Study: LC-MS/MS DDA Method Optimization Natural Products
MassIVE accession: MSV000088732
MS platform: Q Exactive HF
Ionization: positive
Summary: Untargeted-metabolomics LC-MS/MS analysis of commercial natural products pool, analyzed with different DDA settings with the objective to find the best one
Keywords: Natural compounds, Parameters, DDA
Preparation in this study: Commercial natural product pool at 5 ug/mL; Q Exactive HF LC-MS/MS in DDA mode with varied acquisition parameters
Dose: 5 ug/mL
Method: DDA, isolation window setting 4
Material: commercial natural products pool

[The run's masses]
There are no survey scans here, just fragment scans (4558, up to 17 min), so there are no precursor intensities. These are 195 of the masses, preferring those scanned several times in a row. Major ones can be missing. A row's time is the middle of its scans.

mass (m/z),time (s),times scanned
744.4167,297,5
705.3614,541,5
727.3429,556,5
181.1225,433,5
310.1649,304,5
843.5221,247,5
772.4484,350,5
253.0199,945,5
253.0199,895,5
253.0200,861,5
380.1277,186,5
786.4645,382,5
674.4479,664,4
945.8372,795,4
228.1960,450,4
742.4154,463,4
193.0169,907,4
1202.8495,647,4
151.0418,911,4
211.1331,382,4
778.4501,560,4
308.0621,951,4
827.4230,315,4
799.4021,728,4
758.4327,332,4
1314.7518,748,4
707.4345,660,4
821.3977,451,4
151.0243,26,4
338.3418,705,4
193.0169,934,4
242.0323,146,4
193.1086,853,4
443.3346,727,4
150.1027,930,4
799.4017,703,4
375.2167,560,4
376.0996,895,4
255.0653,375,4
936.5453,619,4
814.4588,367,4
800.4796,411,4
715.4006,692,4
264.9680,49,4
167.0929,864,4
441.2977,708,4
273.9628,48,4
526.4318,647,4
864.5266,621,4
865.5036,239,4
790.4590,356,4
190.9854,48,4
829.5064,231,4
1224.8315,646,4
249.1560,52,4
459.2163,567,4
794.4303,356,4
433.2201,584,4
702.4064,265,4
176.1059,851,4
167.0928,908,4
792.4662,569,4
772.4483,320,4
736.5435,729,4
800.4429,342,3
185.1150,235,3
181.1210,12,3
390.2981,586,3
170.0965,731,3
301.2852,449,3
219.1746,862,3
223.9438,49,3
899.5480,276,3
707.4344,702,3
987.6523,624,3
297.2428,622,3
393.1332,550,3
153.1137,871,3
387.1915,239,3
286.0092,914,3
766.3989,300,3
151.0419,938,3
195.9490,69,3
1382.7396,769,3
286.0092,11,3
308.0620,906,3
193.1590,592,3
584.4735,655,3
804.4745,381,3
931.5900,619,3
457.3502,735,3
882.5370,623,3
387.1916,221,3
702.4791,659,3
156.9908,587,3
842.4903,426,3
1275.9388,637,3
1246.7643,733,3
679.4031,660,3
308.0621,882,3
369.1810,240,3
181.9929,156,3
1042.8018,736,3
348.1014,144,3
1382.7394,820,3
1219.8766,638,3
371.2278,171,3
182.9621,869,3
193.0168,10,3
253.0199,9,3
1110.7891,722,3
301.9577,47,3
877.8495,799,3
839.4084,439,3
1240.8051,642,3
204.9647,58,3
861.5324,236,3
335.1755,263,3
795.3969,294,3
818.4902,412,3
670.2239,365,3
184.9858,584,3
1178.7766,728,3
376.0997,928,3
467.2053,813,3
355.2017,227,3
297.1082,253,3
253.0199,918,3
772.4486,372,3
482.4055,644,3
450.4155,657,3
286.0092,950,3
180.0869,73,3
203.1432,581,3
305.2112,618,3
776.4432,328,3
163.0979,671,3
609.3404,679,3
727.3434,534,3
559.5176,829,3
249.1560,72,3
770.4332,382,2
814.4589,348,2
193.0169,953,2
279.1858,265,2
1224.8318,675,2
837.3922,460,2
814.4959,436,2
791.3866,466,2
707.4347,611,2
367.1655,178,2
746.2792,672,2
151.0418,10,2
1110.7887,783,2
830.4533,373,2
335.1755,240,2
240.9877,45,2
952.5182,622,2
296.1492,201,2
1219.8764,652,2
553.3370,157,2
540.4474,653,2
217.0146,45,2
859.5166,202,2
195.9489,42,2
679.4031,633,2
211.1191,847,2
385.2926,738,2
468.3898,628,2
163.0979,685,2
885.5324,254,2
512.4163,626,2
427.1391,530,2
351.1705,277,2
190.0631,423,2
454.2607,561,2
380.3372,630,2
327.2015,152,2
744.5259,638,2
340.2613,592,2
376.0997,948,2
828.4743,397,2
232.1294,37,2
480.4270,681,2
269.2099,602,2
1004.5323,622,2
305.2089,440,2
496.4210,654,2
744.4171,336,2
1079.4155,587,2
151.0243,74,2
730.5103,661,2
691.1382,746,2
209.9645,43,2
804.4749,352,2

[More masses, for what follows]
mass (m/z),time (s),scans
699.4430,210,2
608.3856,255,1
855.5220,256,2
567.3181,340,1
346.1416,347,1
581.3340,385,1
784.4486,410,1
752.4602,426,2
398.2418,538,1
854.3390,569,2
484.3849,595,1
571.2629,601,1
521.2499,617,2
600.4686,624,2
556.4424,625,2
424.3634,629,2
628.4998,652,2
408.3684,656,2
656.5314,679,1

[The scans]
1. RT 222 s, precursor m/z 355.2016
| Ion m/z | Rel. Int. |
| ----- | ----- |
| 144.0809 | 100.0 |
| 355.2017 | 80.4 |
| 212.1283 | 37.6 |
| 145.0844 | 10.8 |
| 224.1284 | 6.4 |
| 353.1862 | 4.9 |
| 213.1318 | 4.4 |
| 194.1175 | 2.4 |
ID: Neutral formula C21H26N2O3 ([M+H]+); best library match Yohimbine, SMILES COC(=O)C1C(O)CCC2CN3CCc4c([nH]c5ccccc45)C3CC21. Ambiguous: Vincamine (CCC12CCCN3CCc4c(n(c5ccccc45)C(O)(C(=O)OC)C1)C32) fits too. Belongs to Yohimbine alkaloids.
Peak assignments: 144.0809 = C10H10N+ | 194.1175 = C11H16NO2+ | 212.1283 = C11H18NO3+ | 224.1284 = C12H18NO3+ | 355.2017 = C21H27N2O3+ (precursor)

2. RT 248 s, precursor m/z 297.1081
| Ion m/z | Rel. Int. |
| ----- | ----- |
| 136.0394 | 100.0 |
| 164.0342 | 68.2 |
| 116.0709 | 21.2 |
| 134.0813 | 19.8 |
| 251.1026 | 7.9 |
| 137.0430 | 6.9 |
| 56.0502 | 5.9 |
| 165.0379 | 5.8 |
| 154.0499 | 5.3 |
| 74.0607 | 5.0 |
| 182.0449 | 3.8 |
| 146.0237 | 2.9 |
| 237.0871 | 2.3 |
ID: Formula C13H16N2O6, ion [M+H]+. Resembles methyl 2-[(3-formamido-2-hydroxybenzoyl)amino]-3-hydroxybutanoate (COC(=O)C(NC(=O)c1cccc(NC=O)c1O)C(C)O) but not peak for peak; possibly an isomer. (Benzenoids / Benzene and substituted derivatives).
Peak assignments: 74.0607 = C3H8NO+ | 116.0709 = C5H10NO2+ | 134.0813 = C5H12NO3+ | 136.0394 = C7H6NO2+ | 154.0499 = C7H8NO3+ | 164.0342 = C8H6NO3+ | 182.0449 = C8H8NO4+ | 237.0871 = C11H13N2O4+ | 251.1026 = C12H15N2O4+

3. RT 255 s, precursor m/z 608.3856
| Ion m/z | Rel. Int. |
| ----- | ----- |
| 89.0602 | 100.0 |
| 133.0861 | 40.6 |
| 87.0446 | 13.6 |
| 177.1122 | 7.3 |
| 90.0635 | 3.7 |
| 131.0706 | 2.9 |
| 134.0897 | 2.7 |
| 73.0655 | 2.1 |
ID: [M+NH4]+ of C26H54O14. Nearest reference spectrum HO-PEG13-OH, OCCOCCOCCOCCOCCOCCOCCOCCOCCOCCOCCOCCOCCO; the fit is partial, so an isomer is as likely.
Peak assignments: 73.0655 = C4H9O+ | 87.0446 = C4H7O2+ | 89.0602 = C4H9O2+ | 133.0861 = C6H13O3+ | 177.1122 = C8H17O4+

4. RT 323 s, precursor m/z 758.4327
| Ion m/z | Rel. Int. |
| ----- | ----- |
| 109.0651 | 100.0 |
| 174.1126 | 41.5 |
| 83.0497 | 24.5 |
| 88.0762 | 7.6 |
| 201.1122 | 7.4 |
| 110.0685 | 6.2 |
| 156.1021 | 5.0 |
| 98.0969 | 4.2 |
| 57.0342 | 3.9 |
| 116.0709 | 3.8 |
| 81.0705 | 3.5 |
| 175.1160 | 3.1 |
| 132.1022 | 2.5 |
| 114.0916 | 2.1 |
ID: Tentatively Leucomycin A7, CCC(=O)OC1C(C)OC(OC2C(C)OC(OC3C(CC=O)CC(C)C(O)C=CC=CCC(C)OC(=O)CC(O)C3OC)C(O)C2N(C)C)CC1(C)O (C38H63NO14, [M+H]+). Confidence 0.69.
Chance of each structure for C38H63NO14 [M+H]+: 69% Leucomycin A7, CCC(=O)OC1C(C)OC(OC2C(C)OC(OC3C(CC=O)CC(C)C(O)C=CC=CCC(C)OC(=O)CC(O)C3OC)C(O)C2N(C)C)CC1(C)O | 31% something else
Peak assignments: 83.0497 = C5H7O+ | 88.0762 = C4H10NO+ | 98.0969 = C6H12N+ | 109.0651 = C7H9O+ | 156.1021 = C8H14NO2+ | 174.1126 = C8H16NO3+ | 201.1122 = C10H17O4+

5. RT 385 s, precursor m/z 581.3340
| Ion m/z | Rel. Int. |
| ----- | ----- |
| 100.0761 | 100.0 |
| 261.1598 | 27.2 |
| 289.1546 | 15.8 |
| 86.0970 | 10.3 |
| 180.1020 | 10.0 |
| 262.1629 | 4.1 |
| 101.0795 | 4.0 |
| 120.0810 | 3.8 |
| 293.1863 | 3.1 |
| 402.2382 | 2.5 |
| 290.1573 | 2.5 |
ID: Likely COC(=O)C(Cc1ccccc1)NC(=O)C(CC(C)C)NC(=O)C(CCc1ccccc1)NC(=O)CN1CCOCC1 or a close isomer (C32H44N4O6, [M+H]+). Confidence 0.75. Likely class: Carboxylic acids and derivatives.
Peak assignments: 86.0970 = C5H12N+ | 100.0761 = C5H10NO+ | 180.1020 = C10H14NO2+ | 261.1598 = C15H21N2O2+ | 289.1546 = C16H21N2O3+

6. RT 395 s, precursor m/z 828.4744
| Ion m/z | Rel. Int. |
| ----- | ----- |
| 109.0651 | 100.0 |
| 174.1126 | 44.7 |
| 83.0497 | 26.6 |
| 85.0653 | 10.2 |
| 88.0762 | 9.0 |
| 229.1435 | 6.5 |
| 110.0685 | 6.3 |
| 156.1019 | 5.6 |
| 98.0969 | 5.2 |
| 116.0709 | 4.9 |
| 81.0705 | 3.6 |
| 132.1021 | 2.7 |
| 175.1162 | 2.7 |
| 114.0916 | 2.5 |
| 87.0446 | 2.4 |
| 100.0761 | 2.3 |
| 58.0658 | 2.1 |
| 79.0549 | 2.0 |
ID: Level 2: josamycin | C42H69NO15 | [M+H]+ | COC1C(OC(C)=O)CC(=O)OC(C)CC=CC=CC(O)C(C)CC(CC=O)C1OC1OC(C)C(OC2CC(C)(O)C(OC(=O)CC(C)C)C(C)O2)C(N(C)C)C1O. (Organooxygen compounds).
Peak assignments: 79.0549 = C6H7+ | 81.0705 = C6H9+ | 83.0497 = C5H7O+ | 85.0653 = C5H9O+ | 87.0446 = C4H7O2+ | 88.0762 = C4H10NO+ | 98.0969 = C6H12N+ | 100.0761 = C5H10NO+ | 109.0651 = C7H9O+ | 114.0916 = C6H12NO+ | 116.0709 = C5H10NO2+ | 132.1021 = C6H14NO2+ | 156.1019 = C8H14NO2+ | 174.1126 = C8H16NO3+ | 229.1435 = C12H21O4+

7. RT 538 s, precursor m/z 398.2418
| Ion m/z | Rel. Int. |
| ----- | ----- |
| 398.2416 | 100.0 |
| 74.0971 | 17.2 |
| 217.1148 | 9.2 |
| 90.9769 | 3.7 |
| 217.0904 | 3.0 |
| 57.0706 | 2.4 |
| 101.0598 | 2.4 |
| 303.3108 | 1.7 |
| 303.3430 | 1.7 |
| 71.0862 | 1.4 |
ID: [M+Na]+ of C21H33N3O3, probably CC(C)(C)C(=O)Nc1cc(NC(=O)C(C)(C)C)cc(NC(=O)C(C)(C)C)c1. Confidence 0.70. Likely class: Benzene and substituted derivatives. This ion alone may not settle the call.
Peak assignments: 57.0706 = C4H9+ | 71.0862 = C5H11+ | 74.0971 = C4H12N+ | 101.0598 = C5H9O2+ | 398.2416 = C21H33N3NaO3+ (precursor)

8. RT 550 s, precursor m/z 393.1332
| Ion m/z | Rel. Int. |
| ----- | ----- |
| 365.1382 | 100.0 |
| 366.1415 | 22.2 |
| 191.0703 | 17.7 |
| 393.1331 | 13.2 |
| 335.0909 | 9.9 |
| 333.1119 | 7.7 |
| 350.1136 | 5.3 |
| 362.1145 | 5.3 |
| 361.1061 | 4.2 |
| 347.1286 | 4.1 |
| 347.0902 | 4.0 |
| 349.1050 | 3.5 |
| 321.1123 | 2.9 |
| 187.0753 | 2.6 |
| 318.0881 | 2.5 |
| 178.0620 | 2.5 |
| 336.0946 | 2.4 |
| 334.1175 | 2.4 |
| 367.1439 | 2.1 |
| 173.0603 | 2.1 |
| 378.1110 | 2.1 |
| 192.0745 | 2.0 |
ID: Tephrosin, C23H22O7, [M+H-H2O]+, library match (level 2). SMILES COc1cc2c(cc1OC)C1(O)C(=O)c3ccc4c(c3OC1CO2)C=CC(C)(C)O4 Alternative with the same formula: [IIN-based: Match] (C=C(C)C1Cc2c(ccc3c2OC2COc4cc(OC)c(OC)cc4C2(O)C3=O)O1). Class: Phenylpropanoids and polyketides / Isoflavonoids.
Peak assignments: 173.0603 = C11H9O2+ | 187.0753 = C12H11O2+ | 191.0703 = C11H11O3+ | 321.1123 = C20H17O4+ | 333.1119 = C21H17O4+ | 335.0909 = C20H15O5+ | 347.1286 = C22H19O4+ | 365.1382 = C22H21O5+ | 393.1331 = C23H21O6+ (precursor)

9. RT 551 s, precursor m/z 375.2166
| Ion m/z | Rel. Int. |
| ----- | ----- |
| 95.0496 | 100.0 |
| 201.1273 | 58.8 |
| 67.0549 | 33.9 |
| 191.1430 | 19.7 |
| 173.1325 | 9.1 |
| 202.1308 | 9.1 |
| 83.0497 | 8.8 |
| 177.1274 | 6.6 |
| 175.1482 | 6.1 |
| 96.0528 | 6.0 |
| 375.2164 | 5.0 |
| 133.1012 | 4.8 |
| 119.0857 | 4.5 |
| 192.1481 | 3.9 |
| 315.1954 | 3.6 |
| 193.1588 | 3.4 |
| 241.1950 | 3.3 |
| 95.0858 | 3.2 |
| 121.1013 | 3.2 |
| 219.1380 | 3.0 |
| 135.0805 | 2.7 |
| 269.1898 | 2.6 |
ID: Likely Forskolin, C=CC1(C)CC(=O)C2(O)C(C)(O1)C(OC(C)=O)C(O)C1C(C)(C)CCC(O)C12C or a close isomer (C22H34O7, [M+H-2H2O]+). Confidence 0.72. Likely class: Prenol lipids.
Chance of each structure: 38% Forskolin, C=CC1(C)CC(=O)C2(O)C(C)(O1)C(OC(C)=O)C(O)C1C(C)(C)CCC(O)C12C as [M+H-2H2O]+ | 14% C=CC1(C)CC(=O)C2(O)C(C)(O1)C(OC(C)=O)C=C1C(C)(C)CCC(O)C12C as [M+H-H2O]+ | 11% Isoforskolin, C=CC1(C)CC(=O)C2(O)C(C)(O1)C(O)C(OC(C)=O)C1C(C)(C)CCC(O)C12C as [M+H-2H2O]+ | 37% something else
Peak assignments: 67.0549 = C5H7+ | 83.0497 = C5H7O+ | 95.0496 = C6H7O+ | 119.0857 = C9H11+ | 133.1012 = C10H13+ | 173.1325 = C13H17+ | 175.1482 = C13H19+ | 177.1274 = C12H17O+ | 191.1430 = C13H19O+ | 201.1273 = C14H17O+ | 375.2164 = C22H31O5+ (precursor)

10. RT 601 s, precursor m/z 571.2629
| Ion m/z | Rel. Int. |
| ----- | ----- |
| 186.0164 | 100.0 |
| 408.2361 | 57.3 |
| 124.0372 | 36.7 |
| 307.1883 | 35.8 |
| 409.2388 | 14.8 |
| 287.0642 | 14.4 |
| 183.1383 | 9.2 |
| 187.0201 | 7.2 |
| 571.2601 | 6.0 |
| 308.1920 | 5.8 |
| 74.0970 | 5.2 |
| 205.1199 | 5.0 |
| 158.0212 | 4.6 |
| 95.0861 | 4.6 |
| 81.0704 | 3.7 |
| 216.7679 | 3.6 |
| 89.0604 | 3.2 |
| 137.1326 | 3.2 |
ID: Tentatively Antimycin A, CCCCCCC1C(=O)OC(C)C(NC(=O)c2cccc(NC=O)c2O)C(=O)OC(C)C1OC(=O)CC(C)C (C28H40N2O9, [M+Na]+). Confidence 0.64. Likely class: Benzene and substituted derivatives.
Chance of each structure for C28H40N2O9 [M+Na]+: 64% Antimycin A, CCCCCCC1C(=O)OC(C)C(NC(=O)c2cccc(NC=O)c2O)C(=O)OC(C)C1OC(=O)CC(C)C | 14% Antimycin A1a, CCCCCCC1C(=O)OC(C)C(NC(=O)c2cccc(NC=O)c2O)C(=O)OC(C)C1OC(=O)C(C)CC | 3% CCCCCCC1C(=O)OC(C)C(NC(=O)c2cccc(NC=O)c2O)C(=O)OC(C)C1C(C)(CC)C(=O)O | 19% something else
Peak assignments: 74.0970 = C4H12N+ | 95.0861 = C7H11+ | 124.0372 = C4H7NNaO2+ | 158.0212 = C7H5NNaO2+ | 183.1383 = C11H19O2+ | 186.0164 = C8H5NNaO3+ | 205.1199 = C11H18NaO2+ | 287.0642 = C12H12N2NaO5+ | 307.1883 = C16H28NaO4+ | 408.2361 = C20H35NNaO6+ | 571.2601 = C28H40N2NaO9+ (precursor)

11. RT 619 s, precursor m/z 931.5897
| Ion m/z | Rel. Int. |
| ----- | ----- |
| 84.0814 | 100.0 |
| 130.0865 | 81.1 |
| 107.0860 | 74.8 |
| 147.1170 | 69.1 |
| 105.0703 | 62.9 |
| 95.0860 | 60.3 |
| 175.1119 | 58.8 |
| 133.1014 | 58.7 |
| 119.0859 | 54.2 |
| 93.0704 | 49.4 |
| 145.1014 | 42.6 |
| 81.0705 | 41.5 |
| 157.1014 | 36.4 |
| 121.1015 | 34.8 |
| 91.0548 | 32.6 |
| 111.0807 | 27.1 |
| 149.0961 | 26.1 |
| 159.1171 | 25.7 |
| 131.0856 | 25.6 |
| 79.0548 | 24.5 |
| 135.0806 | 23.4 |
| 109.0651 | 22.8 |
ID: [M+NH4]+ of C51H79NO13, probably Rapamycin, COC1CC2CCC(C)C(O)(O2)C(=O)C(=O)N2CCCCC2C(=O)OC(C(C)CC2CCC(O)C(OC)C2)CC(=O)C(C)C=C(C)C(O)C(OC)C(=O)C(C)CC(C)C=CC=CC=C1C. Confidence 0.78. Likely class: Peptidomimetics.
Chance of each structure for C51H79NO13 [M+NH4]+: 78% Rapamycin, COC1CC2CCC(C)C(O)(O2)C(=O)C(=O)N2CCCCC2C(=O)OC(C(C)CC2CCC(O)C(OC)C2)CC(=O)C(C)C=C(C)C(O)C(OC)C(=O)C(C)CC(C)C=CC=CC=C1C | 4% Seco Rapamycin, COC(CC1CCC(C)C(O)(C(=O)C(=O)N2CCCCC2C(=O)O)O1)C(C)=CC=CC=CC(C)CC(C)C(=O)C(OC)C(O)C(C)=CC(C)C(=O)C=CC(C)CC1CCC(O)C(OC)C1 | 18% something else
Peak assignments: 79.0548 = C6H7+ | 81.0705 = C6H9+ | 84.0814 = C5H10N+ tetrahydropyridinium (piperidine type) | 91.0548 = C7H7+ | 93.0704 = C7H9+ | 95.0860 = C7H11+ | 105.0703 = C8H9+ | 107.0860 = C8H11+ | 109.0651 = C7H9O+ | 111.0807 = C7H11O+ | 119.0859 = C9H11+ | 121.1015 = C9H13+ | 130.0865 = C6H12NO2+ | 131.0856 = C10H11+ | 133.1014 = C10H13+ | 135.0806 = C9H11O+ | 145.1014 = C11H13+ | 147.1170 = C11H15+ | 149.0961 = C10H13O+ | 157.1014 = C12H13+ | 159.1171 = C12H15+ | 175.1119 = C12H15O+

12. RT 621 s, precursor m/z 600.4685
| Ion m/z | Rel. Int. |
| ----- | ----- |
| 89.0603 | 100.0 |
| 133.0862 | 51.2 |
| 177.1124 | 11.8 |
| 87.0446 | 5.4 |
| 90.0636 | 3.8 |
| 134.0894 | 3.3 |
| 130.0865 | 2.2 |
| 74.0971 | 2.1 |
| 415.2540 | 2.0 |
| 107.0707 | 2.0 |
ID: Likely Polidocanol, CCCCCCCCCCCCOCCOCCOCCOCCOCCOCCOCCOCCOCCO or a close isomer (C30H62O10, [M+NH4]+). Confidence 0.85. Likely class: Organooxygen compounds.
Peak assignments: 87.0446 = C4H7O2+ | 89.0603 = C4H9O2+ | 133.0862 = C6H13O3+ | 177.1124 = C8H17O4+

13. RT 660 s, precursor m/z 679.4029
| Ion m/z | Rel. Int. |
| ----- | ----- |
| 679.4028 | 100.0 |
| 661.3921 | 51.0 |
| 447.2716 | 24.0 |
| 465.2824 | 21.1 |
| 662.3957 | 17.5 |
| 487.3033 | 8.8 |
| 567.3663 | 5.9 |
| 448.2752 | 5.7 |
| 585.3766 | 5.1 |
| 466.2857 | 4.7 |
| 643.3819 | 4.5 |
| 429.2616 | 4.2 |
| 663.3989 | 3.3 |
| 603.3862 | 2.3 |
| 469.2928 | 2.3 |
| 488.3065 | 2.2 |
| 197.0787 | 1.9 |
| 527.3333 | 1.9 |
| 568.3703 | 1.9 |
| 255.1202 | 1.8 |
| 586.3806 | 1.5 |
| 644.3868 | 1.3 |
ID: [M+Na]+ of C35H60O11; a weak lead is Monensin B, COC(C(C)C(=O)O)C(C)C1OC2(CCC(C)(C3CCC(C)(C4OC(C5OC(O)(CO)C(C)CC5C)CC4C)O3)O2)CC(O)C1C or something close to it. Confidence 0.52. Likely class: Fatty Acyls.
Chance of each structure for C35H60O11 [M+Na]+: 43% Monensin B, COC(C(C)C(=O)O)C(C)C1OC2(CCC(C)(C3CCC(C)(C4OC(C5OC(O)(CO)C(C)CC5C)CC4C)O3)O2)CC(O)C1C | 57% something else
Peak assignments: 429.2616 = C24H38NaO5+ | 447.2716 = C24H40NaO6+ | 465.2824 = C24H42NaO7+ | 469.2928 = C27H42NaO5+ | 487.3033 = C27H44NaO6+ | 585.3766 = C33H54NaO7+ | 603.3862 = C33H56NaO8+ | 661.3921 = C35H58NaO10+ | 679.4028 = C35H60NaO11+ (precursor)

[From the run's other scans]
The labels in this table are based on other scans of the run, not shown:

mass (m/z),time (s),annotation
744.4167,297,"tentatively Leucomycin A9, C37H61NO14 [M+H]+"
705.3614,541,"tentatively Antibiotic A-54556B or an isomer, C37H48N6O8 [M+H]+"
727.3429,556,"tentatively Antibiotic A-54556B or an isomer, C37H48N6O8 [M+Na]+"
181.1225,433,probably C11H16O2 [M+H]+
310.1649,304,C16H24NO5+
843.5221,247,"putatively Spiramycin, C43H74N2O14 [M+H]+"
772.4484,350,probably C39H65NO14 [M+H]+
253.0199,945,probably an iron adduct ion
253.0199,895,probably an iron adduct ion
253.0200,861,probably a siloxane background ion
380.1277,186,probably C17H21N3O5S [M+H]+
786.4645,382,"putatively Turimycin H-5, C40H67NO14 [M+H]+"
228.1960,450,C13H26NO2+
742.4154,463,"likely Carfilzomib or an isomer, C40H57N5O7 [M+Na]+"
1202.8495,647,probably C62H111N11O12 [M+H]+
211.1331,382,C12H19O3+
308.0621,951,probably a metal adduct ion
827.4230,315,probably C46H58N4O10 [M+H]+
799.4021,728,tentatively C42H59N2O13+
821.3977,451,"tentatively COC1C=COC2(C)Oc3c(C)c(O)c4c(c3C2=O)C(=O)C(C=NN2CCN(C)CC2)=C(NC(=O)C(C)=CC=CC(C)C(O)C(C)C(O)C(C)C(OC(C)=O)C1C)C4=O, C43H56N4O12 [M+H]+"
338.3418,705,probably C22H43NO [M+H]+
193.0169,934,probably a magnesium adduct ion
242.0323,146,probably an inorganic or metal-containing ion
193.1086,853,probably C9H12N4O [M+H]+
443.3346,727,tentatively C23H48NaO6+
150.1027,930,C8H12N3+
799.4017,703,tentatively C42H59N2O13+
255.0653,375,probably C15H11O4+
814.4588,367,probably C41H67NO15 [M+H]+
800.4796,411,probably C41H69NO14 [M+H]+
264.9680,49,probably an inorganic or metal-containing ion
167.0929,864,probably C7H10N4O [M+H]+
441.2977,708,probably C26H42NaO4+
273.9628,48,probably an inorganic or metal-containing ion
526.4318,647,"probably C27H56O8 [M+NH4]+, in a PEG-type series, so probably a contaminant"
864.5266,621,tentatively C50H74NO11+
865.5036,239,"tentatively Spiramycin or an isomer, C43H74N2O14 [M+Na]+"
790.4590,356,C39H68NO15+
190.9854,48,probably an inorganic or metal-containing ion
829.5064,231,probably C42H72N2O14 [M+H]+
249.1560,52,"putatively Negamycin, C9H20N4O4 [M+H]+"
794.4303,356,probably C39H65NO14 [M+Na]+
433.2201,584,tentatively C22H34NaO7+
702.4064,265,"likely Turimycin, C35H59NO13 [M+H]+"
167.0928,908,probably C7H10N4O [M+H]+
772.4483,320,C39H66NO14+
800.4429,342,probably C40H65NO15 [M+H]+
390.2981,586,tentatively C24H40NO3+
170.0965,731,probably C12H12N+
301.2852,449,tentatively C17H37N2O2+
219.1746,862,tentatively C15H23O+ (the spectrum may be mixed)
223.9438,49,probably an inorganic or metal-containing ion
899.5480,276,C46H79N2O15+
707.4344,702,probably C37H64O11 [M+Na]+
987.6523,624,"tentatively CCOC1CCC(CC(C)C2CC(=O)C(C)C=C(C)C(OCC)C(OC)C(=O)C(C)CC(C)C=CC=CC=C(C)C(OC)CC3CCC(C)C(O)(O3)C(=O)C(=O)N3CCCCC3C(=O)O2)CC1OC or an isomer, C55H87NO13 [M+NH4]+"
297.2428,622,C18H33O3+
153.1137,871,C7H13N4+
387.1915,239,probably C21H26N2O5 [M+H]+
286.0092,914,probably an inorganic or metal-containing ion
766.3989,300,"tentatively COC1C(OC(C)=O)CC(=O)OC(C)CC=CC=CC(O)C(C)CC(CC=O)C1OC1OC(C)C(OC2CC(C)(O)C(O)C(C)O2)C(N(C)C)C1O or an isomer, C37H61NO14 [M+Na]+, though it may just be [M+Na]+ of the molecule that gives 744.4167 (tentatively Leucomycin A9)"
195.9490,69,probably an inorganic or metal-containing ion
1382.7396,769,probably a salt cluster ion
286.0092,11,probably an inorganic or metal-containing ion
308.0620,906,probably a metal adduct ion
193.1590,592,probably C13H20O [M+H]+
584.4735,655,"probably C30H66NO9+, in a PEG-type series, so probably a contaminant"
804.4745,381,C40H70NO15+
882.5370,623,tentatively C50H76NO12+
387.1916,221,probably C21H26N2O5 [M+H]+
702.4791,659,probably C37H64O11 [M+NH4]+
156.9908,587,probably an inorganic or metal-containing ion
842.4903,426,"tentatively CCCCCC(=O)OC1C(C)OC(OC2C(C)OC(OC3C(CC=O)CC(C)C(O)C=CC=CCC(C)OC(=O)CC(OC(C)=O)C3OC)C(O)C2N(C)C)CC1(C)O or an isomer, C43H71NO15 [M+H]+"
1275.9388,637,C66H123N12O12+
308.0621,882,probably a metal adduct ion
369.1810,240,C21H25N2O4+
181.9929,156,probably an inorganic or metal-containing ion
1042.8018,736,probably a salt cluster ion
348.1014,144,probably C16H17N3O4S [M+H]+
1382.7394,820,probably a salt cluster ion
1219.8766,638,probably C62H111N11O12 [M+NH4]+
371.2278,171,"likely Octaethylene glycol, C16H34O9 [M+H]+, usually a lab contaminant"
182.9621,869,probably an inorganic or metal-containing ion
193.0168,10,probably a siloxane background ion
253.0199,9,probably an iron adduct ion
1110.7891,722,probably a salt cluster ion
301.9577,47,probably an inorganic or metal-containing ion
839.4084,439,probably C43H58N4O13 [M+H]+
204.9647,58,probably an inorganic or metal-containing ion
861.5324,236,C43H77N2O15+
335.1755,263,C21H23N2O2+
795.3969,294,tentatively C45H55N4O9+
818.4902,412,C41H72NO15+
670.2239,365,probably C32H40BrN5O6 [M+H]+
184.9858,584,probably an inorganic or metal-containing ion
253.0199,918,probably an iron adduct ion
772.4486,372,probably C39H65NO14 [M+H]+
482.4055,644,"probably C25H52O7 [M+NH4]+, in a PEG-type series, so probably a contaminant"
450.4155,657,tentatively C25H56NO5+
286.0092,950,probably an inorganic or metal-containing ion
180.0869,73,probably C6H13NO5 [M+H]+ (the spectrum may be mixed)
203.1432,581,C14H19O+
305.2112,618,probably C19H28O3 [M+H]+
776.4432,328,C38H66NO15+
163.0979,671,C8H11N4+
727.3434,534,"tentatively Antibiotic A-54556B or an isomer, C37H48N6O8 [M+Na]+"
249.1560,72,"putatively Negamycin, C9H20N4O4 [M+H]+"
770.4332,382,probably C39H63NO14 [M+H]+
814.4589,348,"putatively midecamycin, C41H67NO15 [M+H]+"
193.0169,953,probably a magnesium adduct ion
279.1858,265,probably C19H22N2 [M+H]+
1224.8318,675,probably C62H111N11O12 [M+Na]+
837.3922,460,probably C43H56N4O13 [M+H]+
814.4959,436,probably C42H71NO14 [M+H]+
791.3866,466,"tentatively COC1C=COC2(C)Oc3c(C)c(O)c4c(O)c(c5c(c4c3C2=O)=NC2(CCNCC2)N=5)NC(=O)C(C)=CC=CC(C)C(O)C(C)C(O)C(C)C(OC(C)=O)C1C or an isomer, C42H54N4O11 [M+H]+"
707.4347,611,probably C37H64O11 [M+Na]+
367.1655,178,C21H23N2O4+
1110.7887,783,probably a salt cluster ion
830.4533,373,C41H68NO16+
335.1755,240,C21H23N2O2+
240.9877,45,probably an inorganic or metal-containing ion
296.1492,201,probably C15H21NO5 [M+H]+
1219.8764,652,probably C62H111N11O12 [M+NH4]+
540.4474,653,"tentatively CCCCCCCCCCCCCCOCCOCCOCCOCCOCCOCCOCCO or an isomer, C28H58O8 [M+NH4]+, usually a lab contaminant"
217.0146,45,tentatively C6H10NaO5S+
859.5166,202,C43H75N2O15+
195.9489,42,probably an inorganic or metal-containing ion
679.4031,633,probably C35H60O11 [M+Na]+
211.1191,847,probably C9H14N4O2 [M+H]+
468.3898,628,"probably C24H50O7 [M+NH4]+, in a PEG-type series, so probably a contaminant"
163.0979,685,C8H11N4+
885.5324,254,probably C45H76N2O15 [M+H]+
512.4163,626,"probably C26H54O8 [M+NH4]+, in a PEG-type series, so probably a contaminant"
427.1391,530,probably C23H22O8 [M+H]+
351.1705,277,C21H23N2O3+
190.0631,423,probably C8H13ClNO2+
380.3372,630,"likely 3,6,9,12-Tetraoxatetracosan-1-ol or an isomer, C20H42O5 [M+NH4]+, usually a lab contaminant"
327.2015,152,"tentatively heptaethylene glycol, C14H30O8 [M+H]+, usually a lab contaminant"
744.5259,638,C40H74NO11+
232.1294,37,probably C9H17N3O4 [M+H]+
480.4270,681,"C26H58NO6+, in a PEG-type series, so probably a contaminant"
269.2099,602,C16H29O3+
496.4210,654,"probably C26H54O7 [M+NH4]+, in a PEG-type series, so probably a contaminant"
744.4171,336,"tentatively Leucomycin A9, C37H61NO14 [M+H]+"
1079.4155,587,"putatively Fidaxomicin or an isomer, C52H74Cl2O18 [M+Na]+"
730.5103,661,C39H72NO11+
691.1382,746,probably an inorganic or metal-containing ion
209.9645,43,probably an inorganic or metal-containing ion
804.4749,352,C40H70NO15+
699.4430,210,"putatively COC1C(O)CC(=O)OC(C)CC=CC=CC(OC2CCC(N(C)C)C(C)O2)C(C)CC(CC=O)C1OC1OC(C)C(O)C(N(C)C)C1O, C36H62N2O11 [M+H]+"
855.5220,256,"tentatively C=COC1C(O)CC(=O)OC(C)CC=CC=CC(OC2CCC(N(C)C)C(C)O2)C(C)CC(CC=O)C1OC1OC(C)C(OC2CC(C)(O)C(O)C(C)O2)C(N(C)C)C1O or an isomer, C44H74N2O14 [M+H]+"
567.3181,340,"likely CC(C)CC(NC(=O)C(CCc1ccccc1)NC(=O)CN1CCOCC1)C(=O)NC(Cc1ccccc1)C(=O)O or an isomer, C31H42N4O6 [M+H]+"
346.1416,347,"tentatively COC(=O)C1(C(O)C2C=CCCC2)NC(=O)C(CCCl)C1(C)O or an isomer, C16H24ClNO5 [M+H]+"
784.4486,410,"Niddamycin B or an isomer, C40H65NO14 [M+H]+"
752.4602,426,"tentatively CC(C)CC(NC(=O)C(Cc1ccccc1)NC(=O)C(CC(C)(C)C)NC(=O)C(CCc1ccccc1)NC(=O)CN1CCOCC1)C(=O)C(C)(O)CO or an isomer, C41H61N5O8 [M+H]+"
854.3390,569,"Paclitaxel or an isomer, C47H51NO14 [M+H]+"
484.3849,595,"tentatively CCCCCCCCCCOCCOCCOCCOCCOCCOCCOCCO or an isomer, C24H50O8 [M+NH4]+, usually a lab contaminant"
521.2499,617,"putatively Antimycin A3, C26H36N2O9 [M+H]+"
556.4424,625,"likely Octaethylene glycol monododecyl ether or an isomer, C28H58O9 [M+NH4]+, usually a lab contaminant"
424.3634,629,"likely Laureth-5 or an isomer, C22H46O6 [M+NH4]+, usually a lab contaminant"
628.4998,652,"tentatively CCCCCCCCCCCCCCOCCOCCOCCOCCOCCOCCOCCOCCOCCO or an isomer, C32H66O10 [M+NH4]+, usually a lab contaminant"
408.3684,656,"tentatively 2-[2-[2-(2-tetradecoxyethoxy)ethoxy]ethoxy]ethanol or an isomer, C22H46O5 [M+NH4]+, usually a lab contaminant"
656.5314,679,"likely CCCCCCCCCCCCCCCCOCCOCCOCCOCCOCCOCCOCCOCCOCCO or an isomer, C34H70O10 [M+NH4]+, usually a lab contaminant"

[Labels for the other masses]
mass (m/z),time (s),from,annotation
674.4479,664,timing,probably [M+NH4]+ of the molecule that gives 679.4031 (tentatively Monensin B or an isomer)
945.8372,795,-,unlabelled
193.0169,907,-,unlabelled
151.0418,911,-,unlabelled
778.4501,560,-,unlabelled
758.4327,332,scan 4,"tentatively Leucomycin A7, C38H63NO14 [M+H]+"
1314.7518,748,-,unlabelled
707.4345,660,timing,probably [M+Na]+ of the molecule that gives 702.4791 (C37H64O11)
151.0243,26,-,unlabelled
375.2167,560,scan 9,"likely Forskolin or an isomer, C22H34O7 [M+H-2H2O]+"
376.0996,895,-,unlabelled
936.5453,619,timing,probably [M+Na]+ of the molecule that gives 931.5900 (likely Rapamycin)
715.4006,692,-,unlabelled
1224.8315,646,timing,probably [M+Na]+ of the molecule that gives 1202.8495 (C62H111N11O12)
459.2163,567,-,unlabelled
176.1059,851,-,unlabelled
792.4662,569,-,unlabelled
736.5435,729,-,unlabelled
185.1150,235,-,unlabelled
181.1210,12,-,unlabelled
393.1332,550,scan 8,"putatively Tephrosin or an isomer, C23H22O7 [M+H-H2O]+"
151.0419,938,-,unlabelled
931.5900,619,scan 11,"likely Rapamycin, C51H79NO13 [M+NH4]+"
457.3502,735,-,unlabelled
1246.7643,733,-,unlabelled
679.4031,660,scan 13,"tentatively Monensin B or an isomer, C35H60O11 [M+Na]+"
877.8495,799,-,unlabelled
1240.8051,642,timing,probably [M+K]+ of the molecule that gives 1202.8495 (C62H111N11O12)
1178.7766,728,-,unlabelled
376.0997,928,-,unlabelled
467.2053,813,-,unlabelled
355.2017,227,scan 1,"putatively Yohimbine or an isomer, C21H26N2O3 [M+H]+"
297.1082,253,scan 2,"tentatively methyl 2-[(3-formamido-2-hydroxybenzoyl)amino]-3-hydroxybutanoate or an isomer, C13H16N2O6 [M+H]+"
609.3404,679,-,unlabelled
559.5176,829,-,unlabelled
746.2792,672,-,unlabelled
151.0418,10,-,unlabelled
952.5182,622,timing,probably [M+K]+ of the molecule that gives 931.5900 (likely Rapamycin)
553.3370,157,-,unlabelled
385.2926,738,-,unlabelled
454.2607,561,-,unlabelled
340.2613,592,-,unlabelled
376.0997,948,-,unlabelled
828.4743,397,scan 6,"putatively josamycin, C42H69NO15 [M+H]+"
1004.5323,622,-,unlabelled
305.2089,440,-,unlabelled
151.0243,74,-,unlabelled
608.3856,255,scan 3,"tentatively HO-PEG13-OH or an isomer, C26H54O14 [M+NH4]+, usually a lab contaminant"
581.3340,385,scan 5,"likely COC(=O)C(Cc1ccccc1)NC(=O)C(CC(C)C)NC(=O)C(CCc1ccccc1)NC(=O)CN1CCOCC1 or an isomer, C32H44N4O6 [M+H]+"
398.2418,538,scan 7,"likely CC(C)(C)C(=O)Nc1cc(NC(=O)C(C)(C)C)cc(NC(=O)C(C)(C)C)c1, C21H33N3O3 [M+Na]+, usually a lab contaminant"
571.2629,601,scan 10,"tentatively Antimycin A, C28H40N2O9 [M+Na]+"
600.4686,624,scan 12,"likely Polidocanol or an isomer, C30H62O10 [M+NH4]+, usually a lab contaminant"

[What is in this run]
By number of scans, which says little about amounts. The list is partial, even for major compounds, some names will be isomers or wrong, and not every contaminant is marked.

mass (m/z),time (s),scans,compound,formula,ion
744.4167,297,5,tentatively Leucomycin A9,C37H61NO14,[M+H]+
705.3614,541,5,tentatively Antibiotic A-54556B or an isomer,C37H48N6O8,[M+H]+
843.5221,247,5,putatively Spiramycin,C43H74N2O14,[M+H]+
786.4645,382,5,putatively Turimycin H-5,C40H67NO14,[M+H]+
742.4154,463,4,likely Carfilzomib or an isomer,C40H57N5O7,[M+Na]+
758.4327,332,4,tentatively Leucomycin A7,C38H63NO14,[M+H]+
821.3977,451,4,tentatively COC1C=COC2(C)Oc3c(C)c(O)c4c(c3C2=O)C(=O)C(C=NN2CCN(C)CC2)=C(NC(=O)C(C)=CC=CC(C)C(O)C(C)C(O)C(C)C(OC(C)=O)C1C)C4=O,C43H56N4O12,[M+H]+
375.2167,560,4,likely Forskolin or an isomer,C22H34O7,[M+H-2H2O]+
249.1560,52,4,putatively Negamycin,C9H20N4O4,[M+H]+
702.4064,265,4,likely Turimycin,C35H59NO13,[M+H]+
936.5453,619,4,likely Rapamycin,C51H79NO13,probably [M+Na]+
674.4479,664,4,tentatively Monensin B or an isomer,C35H60O11,probably [M+NH4]+
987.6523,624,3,tentatively CCOC1CCC(CC(C)C2CC(=O)C(C)C=C(C)C(OCC)C(OC)C(=O)C(C)CC(C)C=CC=CC=C(C)C(OC)CC3CCC(C)C(O)(O3)C(=O)C(=O)N3CCCCC3C(=O)O2)CC1OC or an isomer,C55H87NO13,[M+NH4]+
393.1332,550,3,putatively Tephrosin or an isomer,C23H22O7,[M+H-H2O]+
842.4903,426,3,tentatively CCCCCC(=O)OC1C(C)OC(OC2C(C)OC(OC3C(CC=O)CC(C)C(O)C=CC=CCC(C)OC(=O)CC(OC(C)=O)C3OC)C(O)C2N(C)C)CC1(C)O or an isomer,C43H71NO15,[M+H]+
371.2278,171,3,"likely Octaethylene glycol, usually a lab contaminant",C16H34O9,[M+H]+
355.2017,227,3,putatively Yohimbine or an isomer,C21H26N2O3,[M+H]+
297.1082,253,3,tentatively methyl 2-[(3-formamido-2-hydroxybenzoyl)amino]-3-hydroxybutanoate or an isomer,C13H16N2O6,[M+H]+
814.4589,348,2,putatively midecamycin,C41H67NO15,[M+H]+
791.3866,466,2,tentatively COC1C=COC2(C)Oc3c(C)c(O)c4c(O)c(c5c(c4c3C2=O)=NC2(CCNCC2)N=5)NC(=O)C(C)=CC=CC(C)C(O)C(C)C(O)C(C)C(OC(C)=O)C1C or an isomer,C42H54N4O11,[M+H]+
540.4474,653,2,"tentatively CCCCCCCCCCCCCCOCCOCCOCCOCCOCCOCCOCCO or an isomer, usually a lab contaminant",C28H58O8,[M+NH4]+
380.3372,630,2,"likely 3,6,9,12-Tetraoxatetracosan-1-ol or an isomer, usually a lab contaminant",C20H42O5,[M+NH4]+
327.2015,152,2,"tentatively heptaethylene glycol, usually a lab contaminant",C14H30O8,[M+H]+
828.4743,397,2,putatively josamycin,C42H69NO15,[M+H]+
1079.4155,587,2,putatively Fidaxomicin or an isomer,C52H74Cl2O18,[M+Na]+
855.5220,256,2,tentatively C=COC1C(O)CC(=O)OC(C)CC=CC=CC(OC2CCC(N(C)C)C(C)O2)C(C)CC(CC=O)C1OC1OC(C)C(OC2CC(C)(O)C(O)C(C)O2)C(N(C)C)C1O or an isomer,C44H74N2O14,[M+H]+
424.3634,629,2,"likely Laureth-5 or an isomer, usually a lab contaminant",C22H46O6,[M+NH4]+
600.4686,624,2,"likely Polidocanol or an isomer, usually a lab contaminant",C30H62O10,[M+NH4]+
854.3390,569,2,Paclitaxel or an isomer,C47H51NO14,[M+H]+
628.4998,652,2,"tentatively CCCCCCCCCCCCCCOCCOCCOCCOCCOCCOCCOCCOCCOCCO or an isomer, usually a lab contaminant",C32H66O10,[M+NH4]+
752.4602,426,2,tentatively CC(C)CC(NC(=O)C(Cc1ccccc1)NC(=O)C(CC(C)(C)C)NC(=O)C(CCc1ccccc1)NC(=O)CN1CCOCC1)C(=O)C(C)(O)CO or an isomer,C41H61N5O8,[M+H]+
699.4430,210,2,putatively COC1C(O)CC(=O)OC(C)CC=CC=CC(OC2CCC(N(C)C)C(C)O2)C(C)CC(CC=O)C1OC1OC(C)C(O)C(N(C)C)C1O,C36H62N2O11,[M+H]+
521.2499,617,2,putatively Antimycin A3,C26H36N2O9,[M+H]+
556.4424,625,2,"likely Octaethylene glycol monododecyl ether or an isomer, usually a lab contaminant",C28H58O9,[M+NH4]+
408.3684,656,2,"tentatively 2-[2-[2-(2-tetradecoxyethoxy)ethoxy]ethoxy]ethanol or an isomer, usually a lab contaminant",C22H46O5,[M+NH4]+
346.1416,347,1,tentatively COC(=O)C1(C(O)C2C=CCCC2)NC(=O)C(CCCl)C1(C)O or an isomer,C16H24ClNO5,[M+H]+
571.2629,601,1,tentatively Antimycin A,C28H40N2O9,[M+Na]+
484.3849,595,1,"tentatively CCCCCCCCCCOCCOCCOCCOCCOCCOCCOCCO or an isomer, usually a lab contaminant",C24H50O8,[M+NH4]+
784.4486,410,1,Niddamycin B or an isomer,C40H65NO14,[M+H]+
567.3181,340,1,likely CC(C)CC(NC(=O)C(CCc1ccccc1)NC(=O)CN1CCOCC1)C(=O)NC(Cc1ccccc1)C(=O)O or an isomer,C31H42N4O6,[M+H]+
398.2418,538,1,"likely CC(C)(C)C(=O)Nc1cc(NC(=O)C(C)(C)C)cc(NC(=O)C(C)(C)C)c1, usually a lab contaminant",C21H33N3O3,[M+Na]+
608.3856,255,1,"tentatively HO-PEG13-OH or an isomer, usually a lab contaminant",C26H54O14,[M+NH4]+
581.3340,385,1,likely COC(=O)C(Cc1ccccc1)NC(=O)C(CC(C)C)NC(=O)C(CCc1ccccc1)NC(=O)CN1CCOCC1 or an isomer,C32H44N4O6,[M+H]+
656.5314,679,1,"likely CCCCCCCCCCCCCCCCOCCOCCOCCOCCOCCOCCOCCOCCOCCO or an isomer, usually a lab contaminant",C34H70O10,[M+NH4]+